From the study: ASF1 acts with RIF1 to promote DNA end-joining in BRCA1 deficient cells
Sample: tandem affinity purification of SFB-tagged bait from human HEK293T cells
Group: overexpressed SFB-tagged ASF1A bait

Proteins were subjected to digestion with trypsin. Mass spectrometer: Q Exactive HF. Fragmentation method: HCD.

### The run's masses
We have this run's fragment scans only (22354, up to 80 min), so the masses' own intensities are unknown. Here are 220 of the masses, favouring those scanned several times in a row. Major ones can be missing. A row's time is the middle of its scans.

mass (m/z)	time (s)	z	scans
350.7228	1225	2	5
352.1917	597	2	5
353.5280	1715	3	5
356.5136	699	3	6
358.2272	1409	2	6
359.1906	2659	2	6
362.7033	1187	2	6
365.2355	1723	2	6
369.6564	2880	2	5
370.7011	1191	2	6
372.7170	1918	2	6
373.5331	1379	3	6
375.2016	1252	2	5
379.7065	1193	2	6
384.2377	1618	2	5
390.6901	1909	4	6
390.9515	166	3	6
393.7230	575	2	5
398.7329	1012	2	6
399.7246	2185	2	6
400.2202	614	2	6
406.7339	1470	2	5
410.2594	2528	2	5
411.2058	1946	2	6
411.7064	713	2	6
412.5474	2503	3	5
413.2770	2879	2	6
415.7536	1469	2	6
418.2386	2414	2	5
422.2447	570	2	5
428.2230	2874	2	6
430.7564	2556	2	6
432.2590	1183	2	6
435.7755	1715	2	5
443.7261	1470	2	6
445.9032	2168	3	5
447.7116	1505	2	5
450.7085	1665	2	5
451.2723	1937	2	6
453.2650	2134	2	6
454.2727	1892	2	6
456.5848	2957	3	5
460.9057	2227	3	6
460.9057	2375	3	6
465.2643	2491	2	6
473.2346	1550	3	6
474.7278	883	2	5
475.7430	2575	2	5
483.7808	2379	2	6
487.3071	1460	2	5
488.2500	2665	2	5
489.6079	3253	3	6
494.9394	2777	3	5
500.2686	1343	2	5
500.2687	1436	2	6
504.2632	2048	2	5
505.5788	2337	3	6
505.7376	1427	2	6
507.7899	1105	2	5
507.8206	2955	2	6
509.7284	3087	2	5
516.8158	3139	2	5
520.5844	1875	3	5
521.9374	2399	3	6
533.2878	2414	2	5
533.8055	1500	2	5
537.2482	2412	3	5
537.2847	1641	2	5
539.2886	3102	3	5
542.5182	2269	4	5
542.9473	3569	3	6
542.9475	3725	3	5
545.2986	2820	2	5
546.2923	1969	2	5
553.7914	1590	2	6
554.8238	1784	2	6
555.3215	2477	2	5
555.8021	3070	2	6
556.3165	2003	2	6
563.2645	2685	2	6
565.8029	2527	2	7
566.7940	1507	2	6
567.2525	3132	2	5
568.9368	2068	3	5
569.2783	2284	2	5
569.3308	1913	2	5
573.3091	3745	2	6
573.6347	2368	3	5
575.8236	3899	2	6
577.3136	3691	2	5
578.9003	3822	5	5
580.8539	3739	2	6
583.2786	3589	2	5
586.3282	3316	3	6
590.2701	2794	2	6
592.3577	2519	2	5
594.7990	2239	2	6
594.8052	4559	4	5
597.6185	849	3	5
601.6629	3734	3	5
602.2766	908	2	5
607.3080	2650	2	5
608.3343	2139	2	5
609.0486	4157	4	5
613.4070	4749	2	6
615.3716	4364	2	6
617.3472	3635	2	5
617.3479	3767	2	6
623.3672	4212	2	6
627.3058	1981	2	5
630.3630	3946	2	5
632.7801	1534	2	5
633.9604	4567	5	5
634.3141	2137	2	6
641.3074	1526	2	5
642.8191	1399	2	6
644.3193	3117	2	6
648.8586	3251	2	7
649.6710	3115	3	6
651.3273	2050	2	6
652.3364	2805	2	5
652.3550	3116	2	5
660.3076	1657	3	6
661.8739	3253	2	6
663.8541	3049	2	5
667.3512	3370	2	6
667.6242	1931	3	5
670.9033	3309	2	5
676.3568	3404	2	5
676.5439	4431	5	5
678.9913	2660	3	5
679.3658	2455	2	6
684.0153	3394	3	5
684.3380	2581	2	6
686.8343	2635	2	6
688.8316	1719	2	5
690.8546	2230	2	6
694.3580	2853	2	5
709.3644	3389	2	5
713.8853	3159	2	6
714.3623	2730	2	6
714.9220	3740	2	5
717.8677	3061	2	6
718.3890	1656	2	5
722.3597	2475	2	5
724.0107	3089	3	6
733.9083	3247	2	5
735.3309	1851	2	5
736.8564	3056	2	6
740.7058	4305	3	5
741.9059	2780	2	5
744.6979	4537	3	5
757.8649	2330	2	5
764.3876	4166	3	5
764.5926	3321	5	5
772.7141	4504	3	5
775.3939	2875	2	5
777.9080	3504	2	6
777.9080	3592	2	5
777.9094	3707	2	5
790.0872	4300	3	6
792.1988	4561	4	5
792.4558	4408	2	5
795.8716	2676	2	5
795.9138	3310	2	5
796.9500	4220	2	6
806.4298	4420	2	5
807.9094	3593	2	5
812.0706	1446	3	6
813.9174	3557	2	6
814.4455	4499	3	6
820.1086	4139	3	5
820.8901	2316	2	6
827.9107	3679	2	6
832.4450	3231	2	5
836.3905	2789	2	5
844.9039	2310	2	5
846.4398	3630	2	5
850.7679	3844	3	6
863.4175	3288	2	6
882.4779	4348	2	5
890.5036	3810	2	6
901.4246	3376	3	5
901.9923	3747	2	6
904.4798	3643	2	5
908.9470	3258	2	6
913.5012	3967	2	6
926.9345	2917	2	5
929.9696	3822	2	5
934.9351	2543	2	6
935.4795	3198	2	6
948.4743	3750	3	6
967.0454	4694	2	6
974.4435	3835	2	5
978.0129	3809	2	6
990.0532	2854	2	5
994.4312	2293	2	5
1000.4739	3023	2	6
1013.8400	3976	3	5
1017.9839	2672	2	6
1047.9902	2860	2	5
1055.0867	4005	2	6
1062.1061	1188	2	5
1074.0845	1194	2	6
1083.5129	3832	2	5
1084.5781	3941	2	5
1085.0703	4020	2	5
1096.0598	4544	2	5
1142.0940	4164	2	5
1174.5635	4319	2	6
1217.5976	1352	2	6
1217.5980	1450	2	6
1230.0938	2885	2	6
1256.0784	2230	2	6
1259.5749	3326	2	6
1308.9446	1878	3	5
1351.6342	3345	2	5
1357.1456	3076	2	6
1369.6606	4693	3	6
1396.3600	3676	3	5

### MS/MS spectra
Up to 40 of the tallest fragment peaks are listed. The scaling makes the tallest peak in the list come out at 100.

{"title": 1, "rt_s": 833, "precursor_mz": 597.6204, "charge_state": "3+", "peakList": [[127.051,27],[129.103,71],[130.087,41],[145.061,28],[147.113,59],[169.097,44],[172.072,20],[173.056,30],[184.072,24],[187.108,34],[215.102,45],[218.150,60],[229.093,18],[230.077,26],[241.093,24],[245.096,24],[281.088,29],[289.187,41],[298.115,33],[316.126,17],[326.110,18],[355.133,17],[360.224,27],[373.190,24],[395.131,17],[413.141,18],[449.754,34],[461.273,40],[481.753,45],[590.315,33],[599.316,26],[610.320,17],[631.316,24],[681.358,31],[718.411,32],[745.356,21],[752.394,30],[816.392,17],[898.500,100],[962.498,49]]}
What each peak is: y1-18 = 129.103 | y1-17 = 130.087 | y1 = 147.113 | y2 = 218.150 | b6^2 = 373.190 | b6 = 745.356
Peptide candidates:
  DRNLM(+15.99)VYM(+31.99)YLPEAK (30%)
Source protein: Cleavage and polyadenylation specificity factor subunit 1 (CPSF1, Q10570), if the peptide is right

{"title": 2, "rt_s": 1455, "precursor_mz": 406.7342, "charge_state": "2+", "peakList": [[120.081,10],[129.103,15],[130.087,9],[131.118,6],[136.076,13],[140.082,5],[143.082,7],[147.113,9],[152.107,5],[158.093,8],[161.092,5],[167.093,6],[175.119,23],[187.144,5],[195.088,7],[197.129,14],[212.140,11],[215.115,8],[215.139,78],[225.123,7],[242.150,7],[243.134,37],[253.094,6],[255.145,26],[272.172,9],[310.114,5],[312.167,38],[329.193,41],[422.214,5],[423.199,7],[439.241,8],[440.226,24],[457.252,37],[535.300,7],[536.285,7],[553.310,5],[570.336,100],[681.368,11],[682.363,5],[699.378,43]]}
What each peak is: y1-17 = 158.093 | y1 = 175.119 | a2 = 215.139 | b2-18 = 225.123 | int. LQ = 242.150 | b2 = 243.134 | y2-17 = 255.145 | y2 = 272.172 | y3-17 = 312.167 | y3 = 329.193 | y4-18 = 439.241 | y4-17 = 440.226 | y4 = 457.252 | y5-17 = 553.310 | y5 = 570.336 | y6-18 = 681.368 | y6 = 699.378
Peptide candidates:
  LELQGPR (90%)
Source protein: Nucleolin (NCL, P19338) (or a close relative)

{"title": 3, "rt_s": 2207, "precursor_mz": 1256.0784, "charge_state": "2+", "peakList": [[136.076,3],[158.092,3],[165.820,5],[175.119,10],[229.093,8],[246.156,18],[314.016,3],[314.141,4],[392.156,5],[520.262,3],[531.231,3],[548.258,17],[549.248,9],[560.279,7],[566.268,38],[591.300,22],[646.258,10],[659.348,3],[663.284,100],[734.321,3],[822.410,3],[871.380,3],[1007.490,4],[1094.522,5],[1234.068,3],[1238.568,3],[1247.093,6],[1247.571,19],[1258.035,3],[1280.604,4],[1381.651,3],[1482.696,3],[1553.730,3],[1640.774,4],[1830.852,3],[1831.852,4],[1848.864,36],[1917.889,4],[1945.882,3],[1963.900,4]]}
What each peak is: immonium Y = 136.076 | y1-17 = 158.092 | y1 = 175.119 | b2 = 229.093 | y2 = 246.156 | b3 = 392.156 | a4 = 520.262 | b4-17 = 531.231 | b4 = 548.258 | y6 = 560.279 | b5-17 = 646.258 | y7 = 659.348 | b5 = 663.284 | b6 = 734.321 | y8 = 822.410 | b7 = 871.380 | y10 = 1007.490 | y11 = 1094.522 | precursor-17^2 = 1247.571 | y12 = 1280.604 | y13 = 1381.651 | y14 = 1482.696 | y15 = 1553.730 | y16 = 1640.774 | y18-18 = 1830.852 | y18-18 13C = 1831.852 | y18 = 1848.864 | y19-18 = 1945.882 | y19 = 1963.900
Peptide candidates:
  NNYRN(+0.98)AHSATTWSGQYVGGAEAR (99%)
Source protein: Streptavidin (P22629, Streptomyces avidinii), a common contaminant

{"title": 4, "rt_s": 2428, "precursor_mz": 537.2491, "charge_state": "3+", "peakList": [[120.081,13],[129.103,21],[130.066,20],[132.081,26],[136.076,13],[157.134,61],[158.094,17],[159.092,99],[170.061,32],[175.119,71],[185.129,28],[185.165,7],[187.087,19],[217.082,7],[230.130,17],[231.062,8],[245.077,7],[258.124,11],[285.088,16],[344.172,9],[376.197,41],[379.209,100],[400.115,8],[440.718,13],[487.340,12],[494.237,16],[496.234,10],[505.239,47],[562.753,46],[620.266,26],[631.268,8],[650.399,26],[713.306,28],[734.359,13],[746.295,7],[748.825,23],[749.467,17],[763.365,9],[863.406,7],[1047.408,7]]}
What each peak is: immonium F = 120.081 | a2 = 157.134 | y1-17 = 158.094 | immonium W = 159.092 | y1 = 175.119 | b2 = 185.129 | int. DE-28 = 217.082 | int. AW-28 = 230.130 | int. DD = 231.062 | int. DE = 245.077 | int. AW = 258.124 | y6^2 = 376.197 | y3 = 379.209 | y7^2 = 440.718 | y4 = 494.237 | y8-18^2 = 496.234 | y8^2 = 505.239 | y9^2 = 562.753 | y10^2 = 620.266 | y11^2 = 713.306 | y6-17 = 734.359 | y12^2 = 748.825 | y7-17 = 863.406
Peptide candidates:
  IAWDDEETRDGFR (99%)
Source protein: Propionyl-CoA carboxylase alpha chain, mitochondrial (PCCA, P05165)

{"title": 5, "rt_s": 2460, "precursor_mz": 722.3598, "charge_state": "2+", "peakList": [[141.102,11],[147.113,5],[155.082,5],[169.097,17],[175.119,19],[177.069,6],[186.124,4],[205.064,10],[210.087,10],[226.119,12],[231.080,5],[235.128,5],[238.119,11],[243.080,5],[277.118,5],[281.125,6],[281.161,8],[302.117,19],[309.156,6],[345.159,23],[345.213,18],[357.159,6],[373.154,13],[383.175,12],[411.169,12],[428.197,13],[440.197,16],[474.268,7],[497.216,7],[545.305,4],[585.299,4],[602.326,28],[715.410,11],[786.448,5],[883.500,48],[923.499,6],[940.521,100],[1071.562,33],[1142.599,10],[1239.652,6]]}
What each peak is: int. PA-28 = 141.102 | int. GP = 155.082 | int. PA = 169.097 | y1 = 175.119 | a2 = 177.069 | b2 = 205.064 | int. GPA = 226.119 | b3-64 = 238.119 | b3 = 302.117 | b4-64 = 309.156 | a4 = 345.159 | int. GPAM = 357.159 | b4 = 373.154 | b5-64 = 440.197 | y4 = 474.268 | b6-64 = 497.216 | y5 = 545.305 | y6-17 = 585.299 | y6 = 602.326 | y7 = 715.410 | y8 = 786.448 | y9 = 883.500 | y10-17 = 923.499 | y10 = 940.521 | y11 = 1071.562 | y12 = 1142.599 | y13 = 1239.652
Peptide candidates:
  M(+15.99)GPAMGPALGAGIER (99%)
Source protein: Heterogeneous nuclear ribonucleoprotein M (HNRNPM, P52272)

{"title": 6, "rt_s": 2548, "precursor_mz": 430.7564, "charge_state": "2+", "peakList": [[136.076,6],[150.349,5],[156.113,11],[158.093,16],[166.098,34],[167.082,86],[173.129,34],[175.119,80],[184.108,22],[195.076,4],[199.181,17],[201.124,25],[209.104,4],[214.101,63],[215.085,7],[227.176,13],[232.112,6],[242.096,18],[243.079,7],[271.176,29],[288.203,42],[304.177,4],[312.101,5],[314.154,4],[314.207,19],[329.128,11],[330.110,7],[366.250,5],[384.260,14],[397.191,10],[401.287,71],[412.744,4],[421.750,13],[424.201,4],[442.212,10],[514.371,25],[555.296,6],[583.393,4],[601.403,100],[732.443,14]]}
What each peak is: y1-17 = 158.093 | int. SL-28 = 173.129 | y1 = 175.119 | int. LL-28 = 199.181 | int. SL = 201.124 | int. LL = 227.176 | a2 = 232.112 | b2-18 = 242.096 | b2-17 = 243.079 | y2-17 = 271.176 | y2 = 288.203 | int. SLL = 314.207 | b3-18 = 329.128 | b3-17 = 330.110 | y3-17 = 384.260 | y3 = 401.287 | precursor-18^2 = 421.750 | b4-18 = 442.212 | y4 = 514.371 | b5-18 = 555.296 | y5-18 = 583.393 | y5 = 601.403 | y6 = 732.443
Peptide candidates:
  QMSLLLR (99%)
Source protein: ATP synthase F(1) complex subunit alpha, mitochondrial (ATP5F1A, P25705)

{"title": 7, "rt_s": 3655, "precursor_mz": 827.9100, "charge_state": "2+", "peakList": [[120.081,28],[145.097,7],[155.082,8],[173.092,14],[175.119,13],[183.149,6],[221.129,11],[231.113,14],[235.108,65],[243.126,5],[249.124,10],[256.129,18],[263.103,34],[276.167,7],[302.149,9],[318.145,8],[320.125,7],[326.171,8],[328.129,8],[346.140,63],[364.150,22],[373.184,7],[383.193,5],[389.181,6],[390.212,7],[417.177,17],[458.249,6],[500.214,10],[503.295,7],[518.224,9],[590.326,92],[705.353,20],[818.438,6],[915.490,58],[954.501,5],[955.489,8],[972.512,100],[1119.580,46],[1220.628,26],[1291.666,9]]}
What each peak is: immonium F = 120.081 | int. TA-28 = 145.097 | int. GP = 155.082 | int. TA = 173.092 | y1 = 175.119 | int. FT-28 = 221.129 | int. FT-18 = 231.113 | a2 = 235.108 | int. FT = 249.124 | b2 = 263.103 | y2 = 276.167 | int. FGP = 302.149 | int. PLD = 326.171 | b3-18 = 346.140 | b3 = 364.150 | y3-17 = 373.184 | int. GPLD = 383.193 | y3 = 390.212 | b4-18 = 417.177 | y8^2 = 458.249 | y4 = 503.295 | b5-18 = 518.224 | y5 = 590.326 | y6 = 705.353 | y7 = 818.438 | y8 = 915.490 | y9-18 = 954.501 | y9-17 = 955.489 | y9 = 972.512 | y10 = 1119.580 | y11 = 1220.628 | y12 = 1291.666
Peptide candidates:
  DFTATFGPLDSLNTR (99%)
Source protein: Pyruvate carboxylase, mitochondrial (PC, P11498)

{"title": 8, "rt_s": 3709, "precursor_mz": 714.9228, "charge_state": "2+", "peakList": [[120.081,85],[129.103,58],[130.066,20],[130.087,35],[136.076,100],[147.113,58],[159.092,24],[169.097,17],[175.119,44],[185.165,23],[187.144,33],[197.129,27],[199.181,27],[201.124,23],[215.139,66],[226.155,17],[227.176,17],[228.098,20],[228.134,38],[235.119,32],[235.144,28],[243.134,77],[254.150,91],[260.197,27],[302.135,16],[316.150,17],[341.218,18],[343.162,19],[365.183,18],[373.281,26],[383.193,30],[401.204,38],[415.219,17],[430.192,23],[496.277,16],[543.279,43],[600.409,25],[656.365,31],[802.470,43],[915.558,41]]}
What each peak is: y1-18 = 129.103 | y1-17 = 130.087 | y1 = 147.113 | b3-18 = 254.150 | y2 = 260.197 | int. SDV = 302.135 | int. LSD = 316.150 | int. VQL = 341.218 | int. DVQ = 343.162 | y3 = 373.281 | b4-18 = 383.193 | b4 = 401.204 | int. LSDV = 415.219 | int. SDVQ = 430.192 | b5-18 = 496.277 | y5 = 600.409 | y7 = 802.470 | y8 = 915.558
Peptide candidates:
  GTIEILSDVQLIK (99%)
Source protein: Large ribosomal subunit protein uL10 (RPLP0, P05388) (or a close relative)

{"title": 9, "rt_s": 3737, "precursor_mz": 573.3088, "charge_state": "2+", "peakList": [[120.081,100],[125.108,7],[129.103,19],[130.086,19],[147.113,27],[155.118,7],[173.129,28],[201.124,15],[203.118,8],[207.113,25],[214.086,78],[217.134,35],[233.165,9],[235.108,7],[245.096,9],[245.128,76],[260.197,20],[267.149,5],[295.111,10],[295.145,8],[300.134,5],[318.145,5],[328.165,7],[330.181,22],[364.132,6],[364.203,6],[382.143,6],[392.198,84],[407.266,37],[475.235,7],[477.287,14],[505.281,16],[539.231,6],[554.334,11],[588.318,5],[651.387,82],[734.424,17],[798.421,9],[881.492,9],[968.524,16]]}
What each peak is: immonium F = 120.081 | y1-18 = 129.103 | y1-17 = 130.086 | y1 = 147.113 | a2 = 173.129 | b2 = 201.124 | int. SF-28 = 207.113 | int. PF-28 = 217.134 | int. SF = 235.108 | int. M(+15.99)P = 245.096 | int. PF = 245.128 | y2 = 260.197 | int. FF-28 = 267.149 | int. FM(+15.99) = 295.111 | int. FF = 295.145 | b3-18 = 330.181 | int. SFM(+15.99)-18 = 364.132 | int. SFM(+15.99) = 382.143 | int. PFF = 392.198 | y3 = 407.266 | int. PFFL = 505.281 | int. FM(+15.99)PF = 539.231 | y4 = 554.334 | y5 = 651.387 | y6-64 = 734.424 | y6 = 798.421 | y7-64 = 881.492 | y8-64 = 968.524
Peptide candidates:
  LSFM(+15.99)PFFLK (99%)
Source protein: Lipoamide acyltransferase component of branched-chain alpha-keto acid dehydrogenase complex, mitochondrial (DBT, P11182)

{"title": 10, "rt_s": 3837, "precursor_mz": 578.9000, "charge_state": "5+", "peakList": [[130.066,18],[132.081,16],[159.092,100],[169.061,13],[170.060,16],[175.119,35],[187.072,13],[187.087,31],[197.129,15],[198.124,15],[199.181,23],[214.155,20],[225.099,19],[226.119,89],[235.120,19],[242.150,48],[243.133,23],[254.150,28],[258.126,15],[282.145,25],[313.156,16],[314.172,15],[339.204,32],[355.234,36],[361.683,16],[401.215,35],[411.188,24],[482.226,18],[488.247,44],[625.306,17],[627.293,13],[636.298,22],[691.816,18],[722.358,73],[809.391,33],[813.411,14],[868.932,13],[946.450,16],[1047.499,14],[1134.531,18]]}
What each peak is: immonium W = 159.092 | b2-18 = 169.061 | y1 = 175.119 | b2 = 187.072 | int. PQ-28 = 198.124 | int. QL-28 = 214.155 | int. HS = 225.099 | int. PQ = 226.119 | int. PH = 235.120 | int. QL = 242.150 | int. LE = 243.133 | int. AW = 258.126 | b3-18 = 282.145 | y5^2 = 313.156 | int. LEA = 314.172 | int. PQL = 339.204 | int. QLL = 355.234 | y6^2 = 361.683 | y3 = 401.215 | b4-18 = 411.188 | b5-18 = 482.226 | y4 = 488.247 | y5 = 625.306 | y11-18^2 = 627.293 | y11^2 = 636.298 | y12-17^2 = 691.816 | y6 = 722.358 | y7 = 809.391 | y14^2 = 813.411 | y15-17^2 = 868.932 | y8 = 946.450 | y9 = 1047.499 | y10 = 1134.531
Peptide candidates:
  EGLEAWPQLLQLLQHSTHSPHSPER (99%)
Source protein: Importin-4 (IPO4, Q8TEX9)

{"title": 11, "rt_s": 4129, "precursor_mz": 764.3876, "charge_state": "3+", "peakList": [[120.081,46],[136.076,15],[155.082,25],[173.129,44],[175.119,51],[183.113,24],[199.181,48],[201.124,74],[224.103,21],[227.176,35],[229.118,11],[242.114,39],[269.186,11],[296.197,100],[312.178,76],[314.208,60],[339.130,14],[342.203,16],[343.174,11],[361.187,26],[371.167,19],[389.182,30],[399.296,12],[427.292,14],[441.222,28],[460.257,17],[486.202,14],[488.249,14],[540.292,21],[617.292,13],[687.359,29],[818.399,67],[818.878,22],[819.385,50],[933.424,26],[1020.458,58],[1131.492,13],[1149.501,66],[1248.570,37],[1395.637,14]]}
What each peak is: immonium F = 120.081 | int. PG = 155.082 | a2 = 173.129 | y1 = 175.119 | b2-18 = 183.113 | int. LL-28 = 199.181 | b2 = 201.124 | int. PGS-18 = 224.103 | int. LL = 227.176 | int. LD = 229.118 | int. PGS = 242.114 | b3-18 = 296.197 | y2 = 312.178 | b3 = 314.208 | int. LLD = 342.203 | int. PGSF = 389.182 | a4 = 399.296 | b4 = 427.292 | y3 = 441.222 | int. PGSFV = 488.249 | y4 = 540.292 | int. PGSFVE = 617.292 | y5 = 687.359 | y6 = 818.399 | y14^2 = 818.878 | y7 = 933.424 | y8 = 1020.458 | y9-18 = 1131.492 | y9 = 1149.501 | y10 = 1248.570 | y11 = 1395.637
Peptide candidates:
  ISLLLDPGSFVESDMFVEHR (99%)
Source protein: Propionyl-CoA carboxylase beta chain, mitochondrial (PCCB, P05166)

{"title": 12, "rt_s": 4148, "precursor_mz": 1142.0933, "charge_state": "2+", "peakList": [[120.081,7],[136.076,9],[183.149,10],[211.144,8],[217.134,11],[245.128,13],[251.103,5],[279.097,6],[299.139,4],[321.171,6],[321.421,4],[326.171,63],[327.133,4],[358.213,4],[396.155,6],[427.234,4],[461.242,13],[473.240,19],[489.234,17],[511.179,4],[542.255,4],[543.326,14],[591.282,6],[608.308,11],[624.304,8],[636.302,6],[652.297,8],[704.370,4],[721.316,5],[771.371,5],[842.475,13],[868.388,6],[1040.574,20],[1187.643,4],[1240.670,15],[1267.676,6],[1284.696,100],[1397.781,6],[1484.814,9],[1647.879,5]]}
What each peak is: immonium F = 120.081 | immonium Y = 136.076 | int. PL-28 = 183.149 | int. PL = 211.144 | a2 = 217.134 | b2 = 245.128 | int. YS = 251.103 | int. DY = 279.097 | int. YY-28 = 299.139 | int. PLD = 326.171 | int. YY = 327.133 | b3 = 358.213 | int. YSIP = 461.242 | b4 = 473.240 | int. PLDY = 489.234 | y5 = 543.326 | a5 = 608.308 | b5 = 636.302 | int. PLDYY = 652.297 | y8 = 842.475 | b7-18 = 868.388 | y10 = 1040.574 | y11 = 1187.643 | y12-17 = 1267.676 | y12 = 1284.696 | y13 = 1397.781 | y14 = 1484.814 | y15 = 1647.879
Peptide candidates:
  FPLDYYSIPFPTPTTPLTGR (99%)
Source protein: Ubiquitin-associated protein 2-like (UBAP2L, Q14157)

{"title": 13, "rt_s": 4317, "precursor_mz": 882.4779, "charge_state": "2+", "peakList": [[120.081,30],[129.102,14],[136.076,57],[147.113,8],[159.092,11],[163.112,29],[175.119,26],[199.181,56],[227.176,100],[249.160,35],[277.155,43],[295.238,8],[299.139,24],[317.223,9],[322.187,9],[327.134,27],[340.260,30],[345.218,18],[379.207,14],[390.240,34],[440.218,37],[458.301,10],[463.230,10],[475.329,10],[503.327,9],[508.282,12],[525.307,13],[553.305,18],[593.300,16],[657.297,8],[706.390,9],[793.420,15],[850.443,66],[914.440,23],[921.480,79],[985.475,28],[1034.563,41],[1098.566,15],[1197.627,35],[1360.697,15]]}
What each peak is: immonium F = 120.081 | immonium Y = 136.076 | y1 = 175.119 | a2 = 199.181 | b2 = 227.176 | y2 = 322.187 | b3 = 340.260 | int. LLY = 390.240 | int. LYY = 440.218 | a4 = 475.329 | b4 = 503.327 | int. LLYY = 553.305 | y5 = 657.297 | y6-64 = 706.390 | y7-64 = 793.420 | y8-64 = 850.443 | y8 = 914.440 | y9-64 = 921.480 | y9 = 985.475 | y10-64 = 1034.563 | y10 = 1098.566 | y11-64 = 1197.627 | y12-64 = 1360.697
Peptide candidates:
  ILLYYIAGSLSTM(+15.99)FR (99%)
Source protein: Histone acetyltransferase type B catalytic subunit (HAT1, O14929)

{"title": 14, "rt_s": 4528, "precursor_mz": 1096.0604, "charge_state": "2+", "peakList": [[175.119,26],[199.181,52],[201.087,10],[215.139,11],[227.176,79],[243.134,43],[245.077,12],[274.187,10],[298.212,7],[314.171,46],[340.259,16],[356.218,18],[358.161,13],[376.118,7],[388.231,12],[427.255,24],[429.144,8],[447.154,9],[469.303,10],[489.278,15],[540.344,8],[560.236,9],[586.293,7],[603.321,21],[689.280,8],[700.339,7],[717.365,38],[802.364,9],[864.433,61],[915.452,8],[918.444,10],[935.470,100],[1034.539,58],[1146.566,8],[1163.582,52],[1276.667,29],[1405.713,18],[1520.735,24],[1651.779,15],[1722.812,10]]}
What each peak is: y1 = 175.119 | a2 = 199.181 | int. EA = 201.087 | int. LE-28 = 215.139 | b2 = 227.176 | int. LE = 243.134 | int. DE = 245.077 | y2 = 274.187 | int. LEA = 314.171 | b3 = 340.259 | int. LLE = 356.218 | int. DEL = 358.161 | int. MDE = 376.118 | y3 = 388.231 | int. LLEA = 427.255 | int. EAMD = 447.154 | b4 = 469.303 | y4 = 489.278 | b5 = 540.344 | y5-17 = 586.293 | y5 = 603.321 | y6-17 = 700.339 | y6 = 717.365 | y7 = 864.433 | b8 = 915.452 | y8-17 = 918.444 | y8 = 935.470 | y9 = 1034.539 | y10 = 1163.582 | y11 = 1276.667 | y12 = 1405.713 | y13 = 1520.735 | y14 = 1651.779 | y15 = 1722.812
Peptide candidates:
  LLLEAMDELEVAFNNTNVR (99%)
Source protein: Acetyl-CoA carboxylase 1 (ACACA, Q13085)

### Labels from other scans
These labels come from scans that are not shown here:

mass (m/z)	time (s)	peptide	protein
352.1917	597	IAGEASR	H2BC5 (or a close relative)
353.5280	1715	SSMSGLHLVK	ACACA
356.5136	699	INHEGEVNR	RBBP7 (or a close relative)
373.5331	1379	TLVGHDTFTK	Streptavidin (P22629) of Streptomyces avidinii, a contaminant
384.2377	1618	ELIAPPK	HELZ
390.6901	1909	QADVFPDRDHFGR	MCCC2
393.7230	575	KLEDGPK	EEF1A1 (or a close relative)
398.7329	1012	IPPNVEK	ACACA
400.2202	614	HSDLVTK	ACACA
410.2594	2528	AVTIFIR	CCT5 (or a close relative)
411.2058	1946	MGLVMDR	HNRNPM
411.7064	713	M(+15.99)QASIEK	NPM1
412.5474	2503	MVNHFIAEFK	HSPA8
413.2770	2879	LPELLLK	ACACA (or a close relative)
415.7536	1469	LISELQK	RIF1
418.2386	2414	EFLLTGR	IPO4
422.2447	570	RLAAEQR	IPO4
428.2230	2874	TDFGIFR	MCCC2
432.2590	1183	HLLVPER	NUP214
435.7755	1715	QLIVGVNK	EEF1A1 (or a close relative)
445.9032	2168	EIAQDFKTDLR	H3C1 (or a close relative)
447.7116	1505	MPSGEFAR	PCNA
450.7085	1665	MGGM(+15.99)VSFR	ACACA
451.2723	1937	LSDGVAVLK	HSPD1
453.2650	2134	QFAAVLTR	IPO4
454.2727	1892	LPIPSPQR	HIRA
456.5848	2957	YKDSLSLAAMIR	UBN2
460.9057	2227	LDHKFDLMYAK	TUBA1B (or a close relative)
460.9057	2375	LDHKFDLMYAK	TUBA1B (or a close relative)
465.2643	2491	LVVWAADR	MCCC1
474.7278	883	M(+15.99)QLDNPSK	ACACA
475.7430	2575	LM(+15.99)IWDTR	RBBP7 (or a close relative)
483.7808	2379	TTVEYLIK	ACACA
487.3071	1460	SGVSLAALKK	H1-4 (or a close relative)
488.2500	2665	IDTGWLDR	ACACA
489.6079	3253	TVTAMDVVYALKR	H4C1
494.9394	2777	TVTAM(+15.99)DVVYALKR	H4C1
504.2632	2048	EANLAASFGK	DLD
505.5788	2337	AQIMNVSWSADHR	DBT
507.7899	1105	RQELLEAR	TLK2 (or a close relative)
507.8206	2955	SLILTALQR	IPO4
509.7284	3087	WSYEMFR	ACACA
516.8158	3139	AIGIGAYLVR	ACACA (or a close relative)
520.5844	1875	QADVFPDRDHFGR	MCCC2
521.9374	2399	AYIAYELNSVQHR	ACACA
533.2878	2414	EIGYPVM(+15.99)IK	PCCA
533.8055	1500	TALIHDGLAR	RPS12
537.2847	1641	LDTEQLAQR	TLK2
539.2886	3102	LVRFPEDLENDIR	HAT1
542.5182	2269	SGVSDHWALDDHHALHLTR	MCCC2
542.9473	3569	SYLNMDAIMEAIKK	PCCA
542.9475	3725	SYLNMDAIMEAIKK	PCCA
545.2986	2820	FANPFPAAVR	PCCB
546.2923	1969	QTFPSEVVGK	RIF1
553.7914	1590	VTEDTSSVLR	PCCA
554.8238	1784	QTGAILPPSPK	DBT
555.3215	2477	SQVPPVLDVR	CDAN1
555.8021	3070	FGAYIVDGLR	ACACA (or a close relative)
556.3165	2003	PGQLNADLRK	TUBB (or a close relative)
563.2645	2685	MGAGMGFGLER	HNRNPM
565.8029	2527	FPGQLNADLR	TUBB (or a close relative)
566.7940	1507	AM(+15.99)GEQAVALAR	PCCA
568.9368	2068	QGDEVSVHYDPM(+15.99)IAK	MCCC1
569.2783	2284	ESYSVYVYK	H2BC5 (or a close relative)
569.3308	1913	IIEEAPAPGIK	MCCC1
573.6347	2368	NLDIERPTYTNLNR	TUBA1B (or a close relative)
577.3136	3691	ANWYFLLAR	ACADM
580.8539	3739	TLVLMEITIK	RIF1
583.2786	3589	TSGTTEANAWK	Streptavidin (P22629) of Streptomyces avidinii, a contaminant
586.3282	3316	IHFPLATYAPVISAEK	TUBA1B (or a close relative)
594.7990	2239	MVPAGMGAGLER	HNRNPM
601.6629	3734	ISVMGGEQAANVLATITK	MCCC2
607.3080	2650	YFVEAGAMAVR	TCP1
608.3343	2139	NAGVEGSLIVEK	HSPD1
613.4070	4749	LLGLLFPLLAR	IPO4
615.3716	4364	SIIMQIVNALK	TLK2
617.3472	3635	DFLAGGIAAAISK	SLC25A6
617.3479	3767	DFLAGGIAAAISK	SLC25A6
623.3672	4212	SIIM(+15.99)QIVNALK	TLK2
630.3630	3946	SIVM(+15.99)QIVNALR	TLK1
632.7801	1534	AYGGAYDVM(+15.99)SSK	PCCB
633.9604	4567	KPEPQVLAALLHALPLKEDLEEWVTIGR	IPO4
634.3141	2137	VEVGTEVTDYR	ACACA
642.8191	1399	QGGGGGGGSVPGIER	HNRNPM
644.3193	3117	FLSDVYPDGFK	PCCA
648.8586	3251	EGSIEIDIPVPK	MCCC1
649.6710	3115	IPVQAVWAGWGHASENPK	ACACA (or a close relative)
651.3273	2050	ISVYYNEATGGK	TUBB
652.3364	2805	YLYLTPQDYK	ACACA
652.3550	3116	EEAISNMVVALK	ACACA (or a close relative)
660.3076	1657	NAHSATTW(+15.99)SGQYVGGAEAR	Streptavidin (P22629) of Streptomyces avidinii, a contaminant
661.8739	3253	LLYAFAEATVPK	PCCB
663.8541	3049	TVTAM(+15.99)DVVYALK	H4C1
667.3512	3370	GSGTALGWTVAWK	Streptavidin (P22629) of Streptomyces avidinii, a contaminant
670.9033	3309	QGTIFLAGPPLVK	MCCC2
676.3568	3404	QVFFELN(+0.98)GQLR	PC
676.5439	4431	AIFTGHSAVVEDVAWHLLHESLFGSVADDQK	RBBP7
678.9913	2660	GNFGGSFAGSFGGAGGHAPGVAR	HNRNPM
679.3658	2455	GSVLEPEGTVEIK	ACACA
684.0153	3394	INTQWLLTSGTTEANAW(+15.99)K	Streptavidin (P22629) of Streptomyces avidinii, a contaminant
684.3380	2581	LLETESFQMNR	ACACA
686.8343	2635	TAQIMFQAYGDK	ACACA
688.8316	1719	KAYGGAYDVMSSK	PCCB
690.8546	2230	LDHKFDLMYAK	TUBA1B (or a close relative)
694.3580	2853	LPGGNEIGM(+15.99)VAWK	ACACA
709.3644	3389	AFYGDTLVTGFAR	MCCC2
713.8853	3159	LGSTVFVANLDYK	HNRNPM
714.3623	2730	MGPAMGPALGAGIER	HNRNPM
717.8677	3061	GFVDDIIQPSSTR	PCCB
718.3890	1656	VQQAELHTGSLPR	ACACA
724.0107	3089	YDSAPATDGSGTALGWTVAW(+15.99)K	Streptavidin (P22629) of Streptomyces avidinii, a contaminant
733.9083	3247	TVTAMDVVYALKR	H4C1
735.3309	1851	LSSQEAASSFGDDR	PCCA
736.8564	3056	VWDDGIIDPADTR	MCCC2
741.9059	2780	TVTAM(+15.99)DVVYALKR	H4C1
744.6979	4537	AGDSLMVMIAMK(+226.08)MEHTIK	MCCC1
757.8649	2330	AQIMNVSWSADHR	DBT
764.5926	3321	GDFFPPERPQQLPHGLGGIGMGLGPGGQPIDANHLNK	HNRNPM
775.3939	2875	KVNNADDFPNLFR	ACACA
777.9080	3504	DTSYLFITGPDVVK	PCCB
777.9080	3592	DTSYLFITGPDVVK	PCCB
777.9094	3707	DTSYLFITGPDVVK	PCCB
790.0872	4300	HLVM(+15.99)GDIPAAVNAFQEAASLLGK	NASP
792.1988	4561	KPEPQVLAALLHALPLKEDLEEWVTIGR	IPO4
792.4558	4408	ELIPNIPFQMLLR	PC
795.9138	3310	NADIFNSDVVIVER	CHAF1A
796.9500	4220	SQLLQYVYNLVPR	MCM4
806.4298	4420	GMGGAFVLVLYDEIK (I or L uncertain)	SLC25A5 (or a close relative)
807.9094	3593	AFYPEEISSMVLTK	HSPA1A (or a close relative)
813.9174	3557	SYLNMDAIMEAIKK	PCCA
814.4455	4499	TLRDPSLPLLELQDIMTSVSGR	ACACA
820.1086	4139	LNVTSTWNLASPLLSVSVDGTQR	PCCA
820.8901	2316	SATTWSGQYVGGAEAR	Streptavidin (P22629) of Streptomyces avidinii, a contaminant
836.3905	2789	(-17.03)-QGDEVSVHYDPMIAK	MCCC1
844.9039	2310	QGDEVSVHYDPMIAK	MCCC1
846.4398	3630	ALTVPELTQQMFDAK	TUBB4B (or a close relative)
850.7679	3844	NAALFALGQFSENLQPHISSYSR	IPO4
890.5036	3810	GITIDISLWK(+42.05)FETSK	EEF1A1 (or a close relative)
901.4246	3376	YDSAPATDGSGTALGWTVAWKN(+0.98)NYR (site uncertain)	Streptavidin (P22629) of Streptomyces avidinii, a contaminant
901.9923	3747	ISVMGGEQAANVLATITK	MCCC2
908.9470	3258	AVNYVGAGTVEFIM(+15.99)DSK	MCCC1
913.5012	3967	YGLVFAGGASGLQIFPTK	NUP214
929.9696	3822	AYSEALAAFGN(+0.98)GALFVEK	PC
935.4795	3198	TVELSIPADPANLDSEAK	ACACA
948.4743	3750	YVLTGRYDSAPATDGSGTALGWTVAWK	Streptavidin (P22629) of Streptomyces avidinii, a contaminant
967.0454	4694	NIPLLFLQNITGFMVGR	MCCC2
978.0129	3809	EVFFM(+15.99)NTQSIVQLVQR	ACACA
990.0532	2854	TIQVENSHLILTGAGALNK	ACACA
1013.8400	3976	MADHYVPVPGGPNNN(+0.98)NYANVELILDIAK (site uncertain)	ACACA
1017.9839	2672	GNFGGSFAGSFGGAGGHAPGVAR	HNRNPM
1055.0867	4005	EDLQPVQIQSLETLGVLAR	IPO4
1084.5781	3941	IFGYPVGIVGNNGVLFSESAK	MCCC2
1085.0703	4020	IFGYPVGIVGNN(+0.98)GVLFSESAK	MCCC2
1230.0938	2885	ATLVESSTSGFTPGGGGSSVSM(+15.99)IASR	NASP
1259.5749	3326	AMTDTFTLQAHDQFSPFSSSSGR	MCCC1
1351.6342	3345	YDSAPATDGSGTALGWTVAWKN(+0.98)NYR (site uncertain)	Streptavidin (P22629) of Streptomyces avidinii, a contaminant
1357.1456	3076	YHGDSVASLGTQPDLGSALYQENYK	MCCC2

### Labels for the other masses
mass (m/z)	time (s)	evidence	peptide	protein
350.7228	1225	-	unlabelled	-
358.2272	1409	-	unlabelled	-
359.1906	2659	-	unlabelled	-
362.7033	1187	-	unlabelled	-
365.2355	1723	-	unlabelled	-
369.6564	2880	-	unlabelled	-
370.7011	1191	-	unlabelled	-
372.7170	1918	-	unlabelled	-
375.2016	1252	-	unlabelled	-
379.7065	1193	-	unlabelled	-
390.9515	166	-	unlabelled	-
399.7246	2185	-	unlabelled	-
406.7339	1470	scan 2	LELQGPR	NCL (or a close relative)
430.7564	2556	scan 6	QMSLLLR	ATP5F1A
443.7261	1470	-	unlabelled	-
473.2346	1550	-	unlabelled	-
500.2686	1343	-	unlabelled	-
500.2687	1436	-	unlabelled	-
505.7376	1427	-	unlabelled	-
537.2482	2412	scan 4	IAWDDEETRDGFR	PCCA
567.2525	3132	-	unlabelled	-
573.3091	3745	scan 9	LSFM(+15.99)PFFLK	DBT
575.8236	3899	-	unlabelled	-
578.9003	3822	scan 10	EGLEAWPQLLQLLQHSTHSPHSPER	IPO4
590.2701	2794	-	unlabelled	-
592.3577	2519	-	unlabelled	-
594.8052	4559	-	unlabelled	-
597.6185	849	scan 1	DRNLM(+15.99)VYM(+31.99)YLPEAK (only a guess)	CPSF1, if the peptide is right
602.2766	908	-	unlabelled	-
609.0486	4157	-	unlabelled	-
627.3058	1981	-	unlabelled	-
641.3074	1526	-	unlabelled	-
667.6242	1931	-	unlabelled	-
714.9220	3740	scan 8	GTIEILSDVQLIK	RPLP0 (or a close relative)
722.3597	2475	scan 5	M(+15.99)GPAMGPALGAGIER	HNRNPM
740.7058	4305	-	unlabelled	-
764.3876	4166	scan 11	ISLLLDPGSFVESDMFVEHR	PCCB
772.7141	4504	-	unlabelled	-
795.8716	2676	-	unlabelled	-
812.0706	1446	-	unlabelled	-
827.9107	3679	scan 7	DFTATFGPLDSLNTR	PC
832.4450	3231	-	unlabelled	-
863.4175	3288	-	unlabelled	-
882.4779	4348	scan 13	ILLYYIAGSLSTM(+15.99)FR	HAT1
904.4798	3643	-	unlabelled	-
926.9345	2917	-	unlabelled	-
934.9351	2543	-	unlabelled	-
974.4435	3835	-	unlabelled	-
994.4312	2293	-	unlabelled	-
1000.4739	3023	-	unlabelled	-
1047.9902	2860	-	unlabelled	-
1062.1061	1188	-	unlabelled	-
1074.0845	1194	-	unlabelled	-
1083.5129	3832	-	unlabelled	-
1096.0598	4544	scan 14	LLLEAMDELEVAFNNTNVR	ACACA
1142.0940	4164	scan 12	FPLDYYSIPFPTPTTPLTGR	UBAP2L
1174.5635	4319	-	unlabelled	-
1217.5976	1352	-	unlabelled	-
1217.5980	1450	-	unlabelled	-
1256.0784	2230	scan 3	NNYRN(+0.98)AHSATTWSGQYVGGAEAR	Streptavidin (P22629) of Streptomyces avidinii, a contaminant
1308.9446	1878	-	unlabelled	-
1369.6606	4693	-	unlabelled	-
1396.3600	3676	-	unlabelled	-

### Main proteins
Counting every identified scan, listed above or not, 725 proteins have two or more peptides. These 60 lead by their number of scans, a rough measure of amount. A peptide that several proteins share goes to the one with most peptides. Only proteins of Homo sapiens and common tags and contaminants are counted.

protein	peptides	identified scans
Streptavidin (P22629, Streptomyces avidinii), a common contaminant	42	1803
Acetyl-CoA carboxylase 1 (ACACA, Q13085)	174	1136
Propionyl-CoA carboxylase alpha chain, mitochondrial (PCCA, P05165)	70	422
Importin-4 (IPO4, Q8TEX9)	57	412
Pyruvate carboxylase, mitochondrial (PC, P11498)	80	368
Heterogeneous nuclear ribonucleoprotein M (HNRNPM, P52272)	57	352
Methylcrotonoyl-CoA carboxylase beta chain, mitochondrial (MCCC2, Q9HCC0)	39	340
Methylcrotonoyl-CoA carboxylase subunit alpha, mitochondrial (MCCC1, Q96RQ3)	32	333
Propionyl-CoA carboxylase beta chain, mitochondrial (PCCB, P05166)	33	263
Nuclear autoantigenic sperm protein (NASP, P49321)	22	243
Tubulin beta chain (TUBB, P07437)	28	197
Tubulin alpha-1B chain (TUBA1B, P68363) (or a close relative)	24	197
Probable helicase with zinc finger domain (HELZ, P42694)	70	186
Serine/threonine-protein kinase tousled-like 2 (TLK2, Q86UE8)	43	181
Telomere-associated protein RIF1 (RIF1, Q5UIP0)	70	177
Lipoamide acyltransferase component of branched-chain alpha-keto acid dehydrogenase complex, mitochondrial (DBT, P11182)	28	142
Nuclear pore complex protein Nup214 (NUP214, P35658)	55	140
ADP/ATP translocase 2 (SLC25A5, P05141)	17	140
Histone chaperone ASF1A (ASF1A, Q9Y294)	10	138
Histone H4 (H4C1, P62805)	19	133
Protein diaphanous homolog 1 (DIAPH1, O60610)	45	125
ATP synthase F(1) complex subunit alpha, mitochondrial (ATP5F1A, P25705)	32	109
Histone-binding protein RBBP7 (RBBP7, Q16576)	24	108
Ubinuclein-2 (UBN2, Q6ZU65)	47	106
Elongation factor 1-alpha 1 (EEF1A1, P68104) (or a close relative)	23	101
60 kDa heat shock protein, mitochondrial (HSPD1, P10809)	33	94
Actin, cytoplasmic 2 (ACTG1, P63261) (or a close relative)	21	88
Histone acetyltransferase type B catalytic subunit (HAT1, O14929)	14	88
C-1-tetrahydrofolate synthase, cytoplasmic (MTHFD1, P11586)	44	87
Elongation factor Tu, mitochondrial (TUFM, P49411)	25	83
Protein HIRA (HIRA, P54198)	30	78
Nuclear pore complex protein Nup98-Nup96 (NUP98, P52948)	26	72
Heat shock 70 kDa protein 1A (HSPA1A, P0DMV8)	26	72
Heat shock cognate 71 kDa protein (HSPA8, P11142)	24	71
Histone H3.1 (H3C1, P68431) (or a close relative)	11	71
Codanin-1 (CDAN1, Q8IWY9)	33	66
Acetyl-CoA carboxylase 2 (ACACB, O00763)	40	65
T-complex protein 1 subunit alpha (TCP1, P17987)	25	64
Pumilio homolog 1 (PUM1, Q14671)	24	62
Calcineurin-binding protein cabin-1 (CABIN1, Q9Y6J0)	40	61
T-complex protein 1 subunit epsilon (CCT5, P48643)	23	58
Ubiquitin-associated protein 2-like (UBAP2L, Q14157)	17	58
Small ribosomal subunit protein uS3 (RPS3, P23396)	20	56
Ankyrin repeat and KH domain-containing protein 1 (ANKHD1, Q8IWZ3)	36	55
GRB10-interacting GYF protein 2 (GIGYF2, Q6Y7W6)	33	54
Trinucleotide repeat-containing gene 6B protein (TNRC6B, Q9UPQ9)	32	53
DNA replication licensing factor MCM7 (MCM7, P33993)	25	51
Mitochondrial 2-oxoglutarate/malate carrier protein (SLC25A11, Q02978)	15	50
mRNA export factor RAE1 (RAE1, P78406)	15	48
DNA-dependent protein kinase catalytic subunit (PRKDC, P78527)	39	47
Nuclear pore complex protein Nup88 (NUP88, Q99567)	19	47
Chromatin assembly factor 1 subunit A (CHAF1A, Q13111)	21	46
Phenylalanine--tRNA ligase alpha subunit (FARSA, Q9Y285)	18	44
Serine/threonine-protein kinase tousled-like 1 (TLK1, Q9UKI8)	15	43
Epiplakin (EPPK1, P58107)	25	39
Protein argonaute-2 (AGO2, Q9UKV8)	23	37
Non-POU domain-containing octamer-binding protein (NONO, Q15233)	18	36
Deoxynucleoside triphosphate triphosphohydrolase SAMHD1 (SAMHD1, Q9Y3Z3)	17	36
Medium-chain specific acyl-CoA dehydrogenase, mitochondrial (ACADM, P11310)	15	36
ATP-dependent RNA helicase A (DHX9, Q08211)	21	34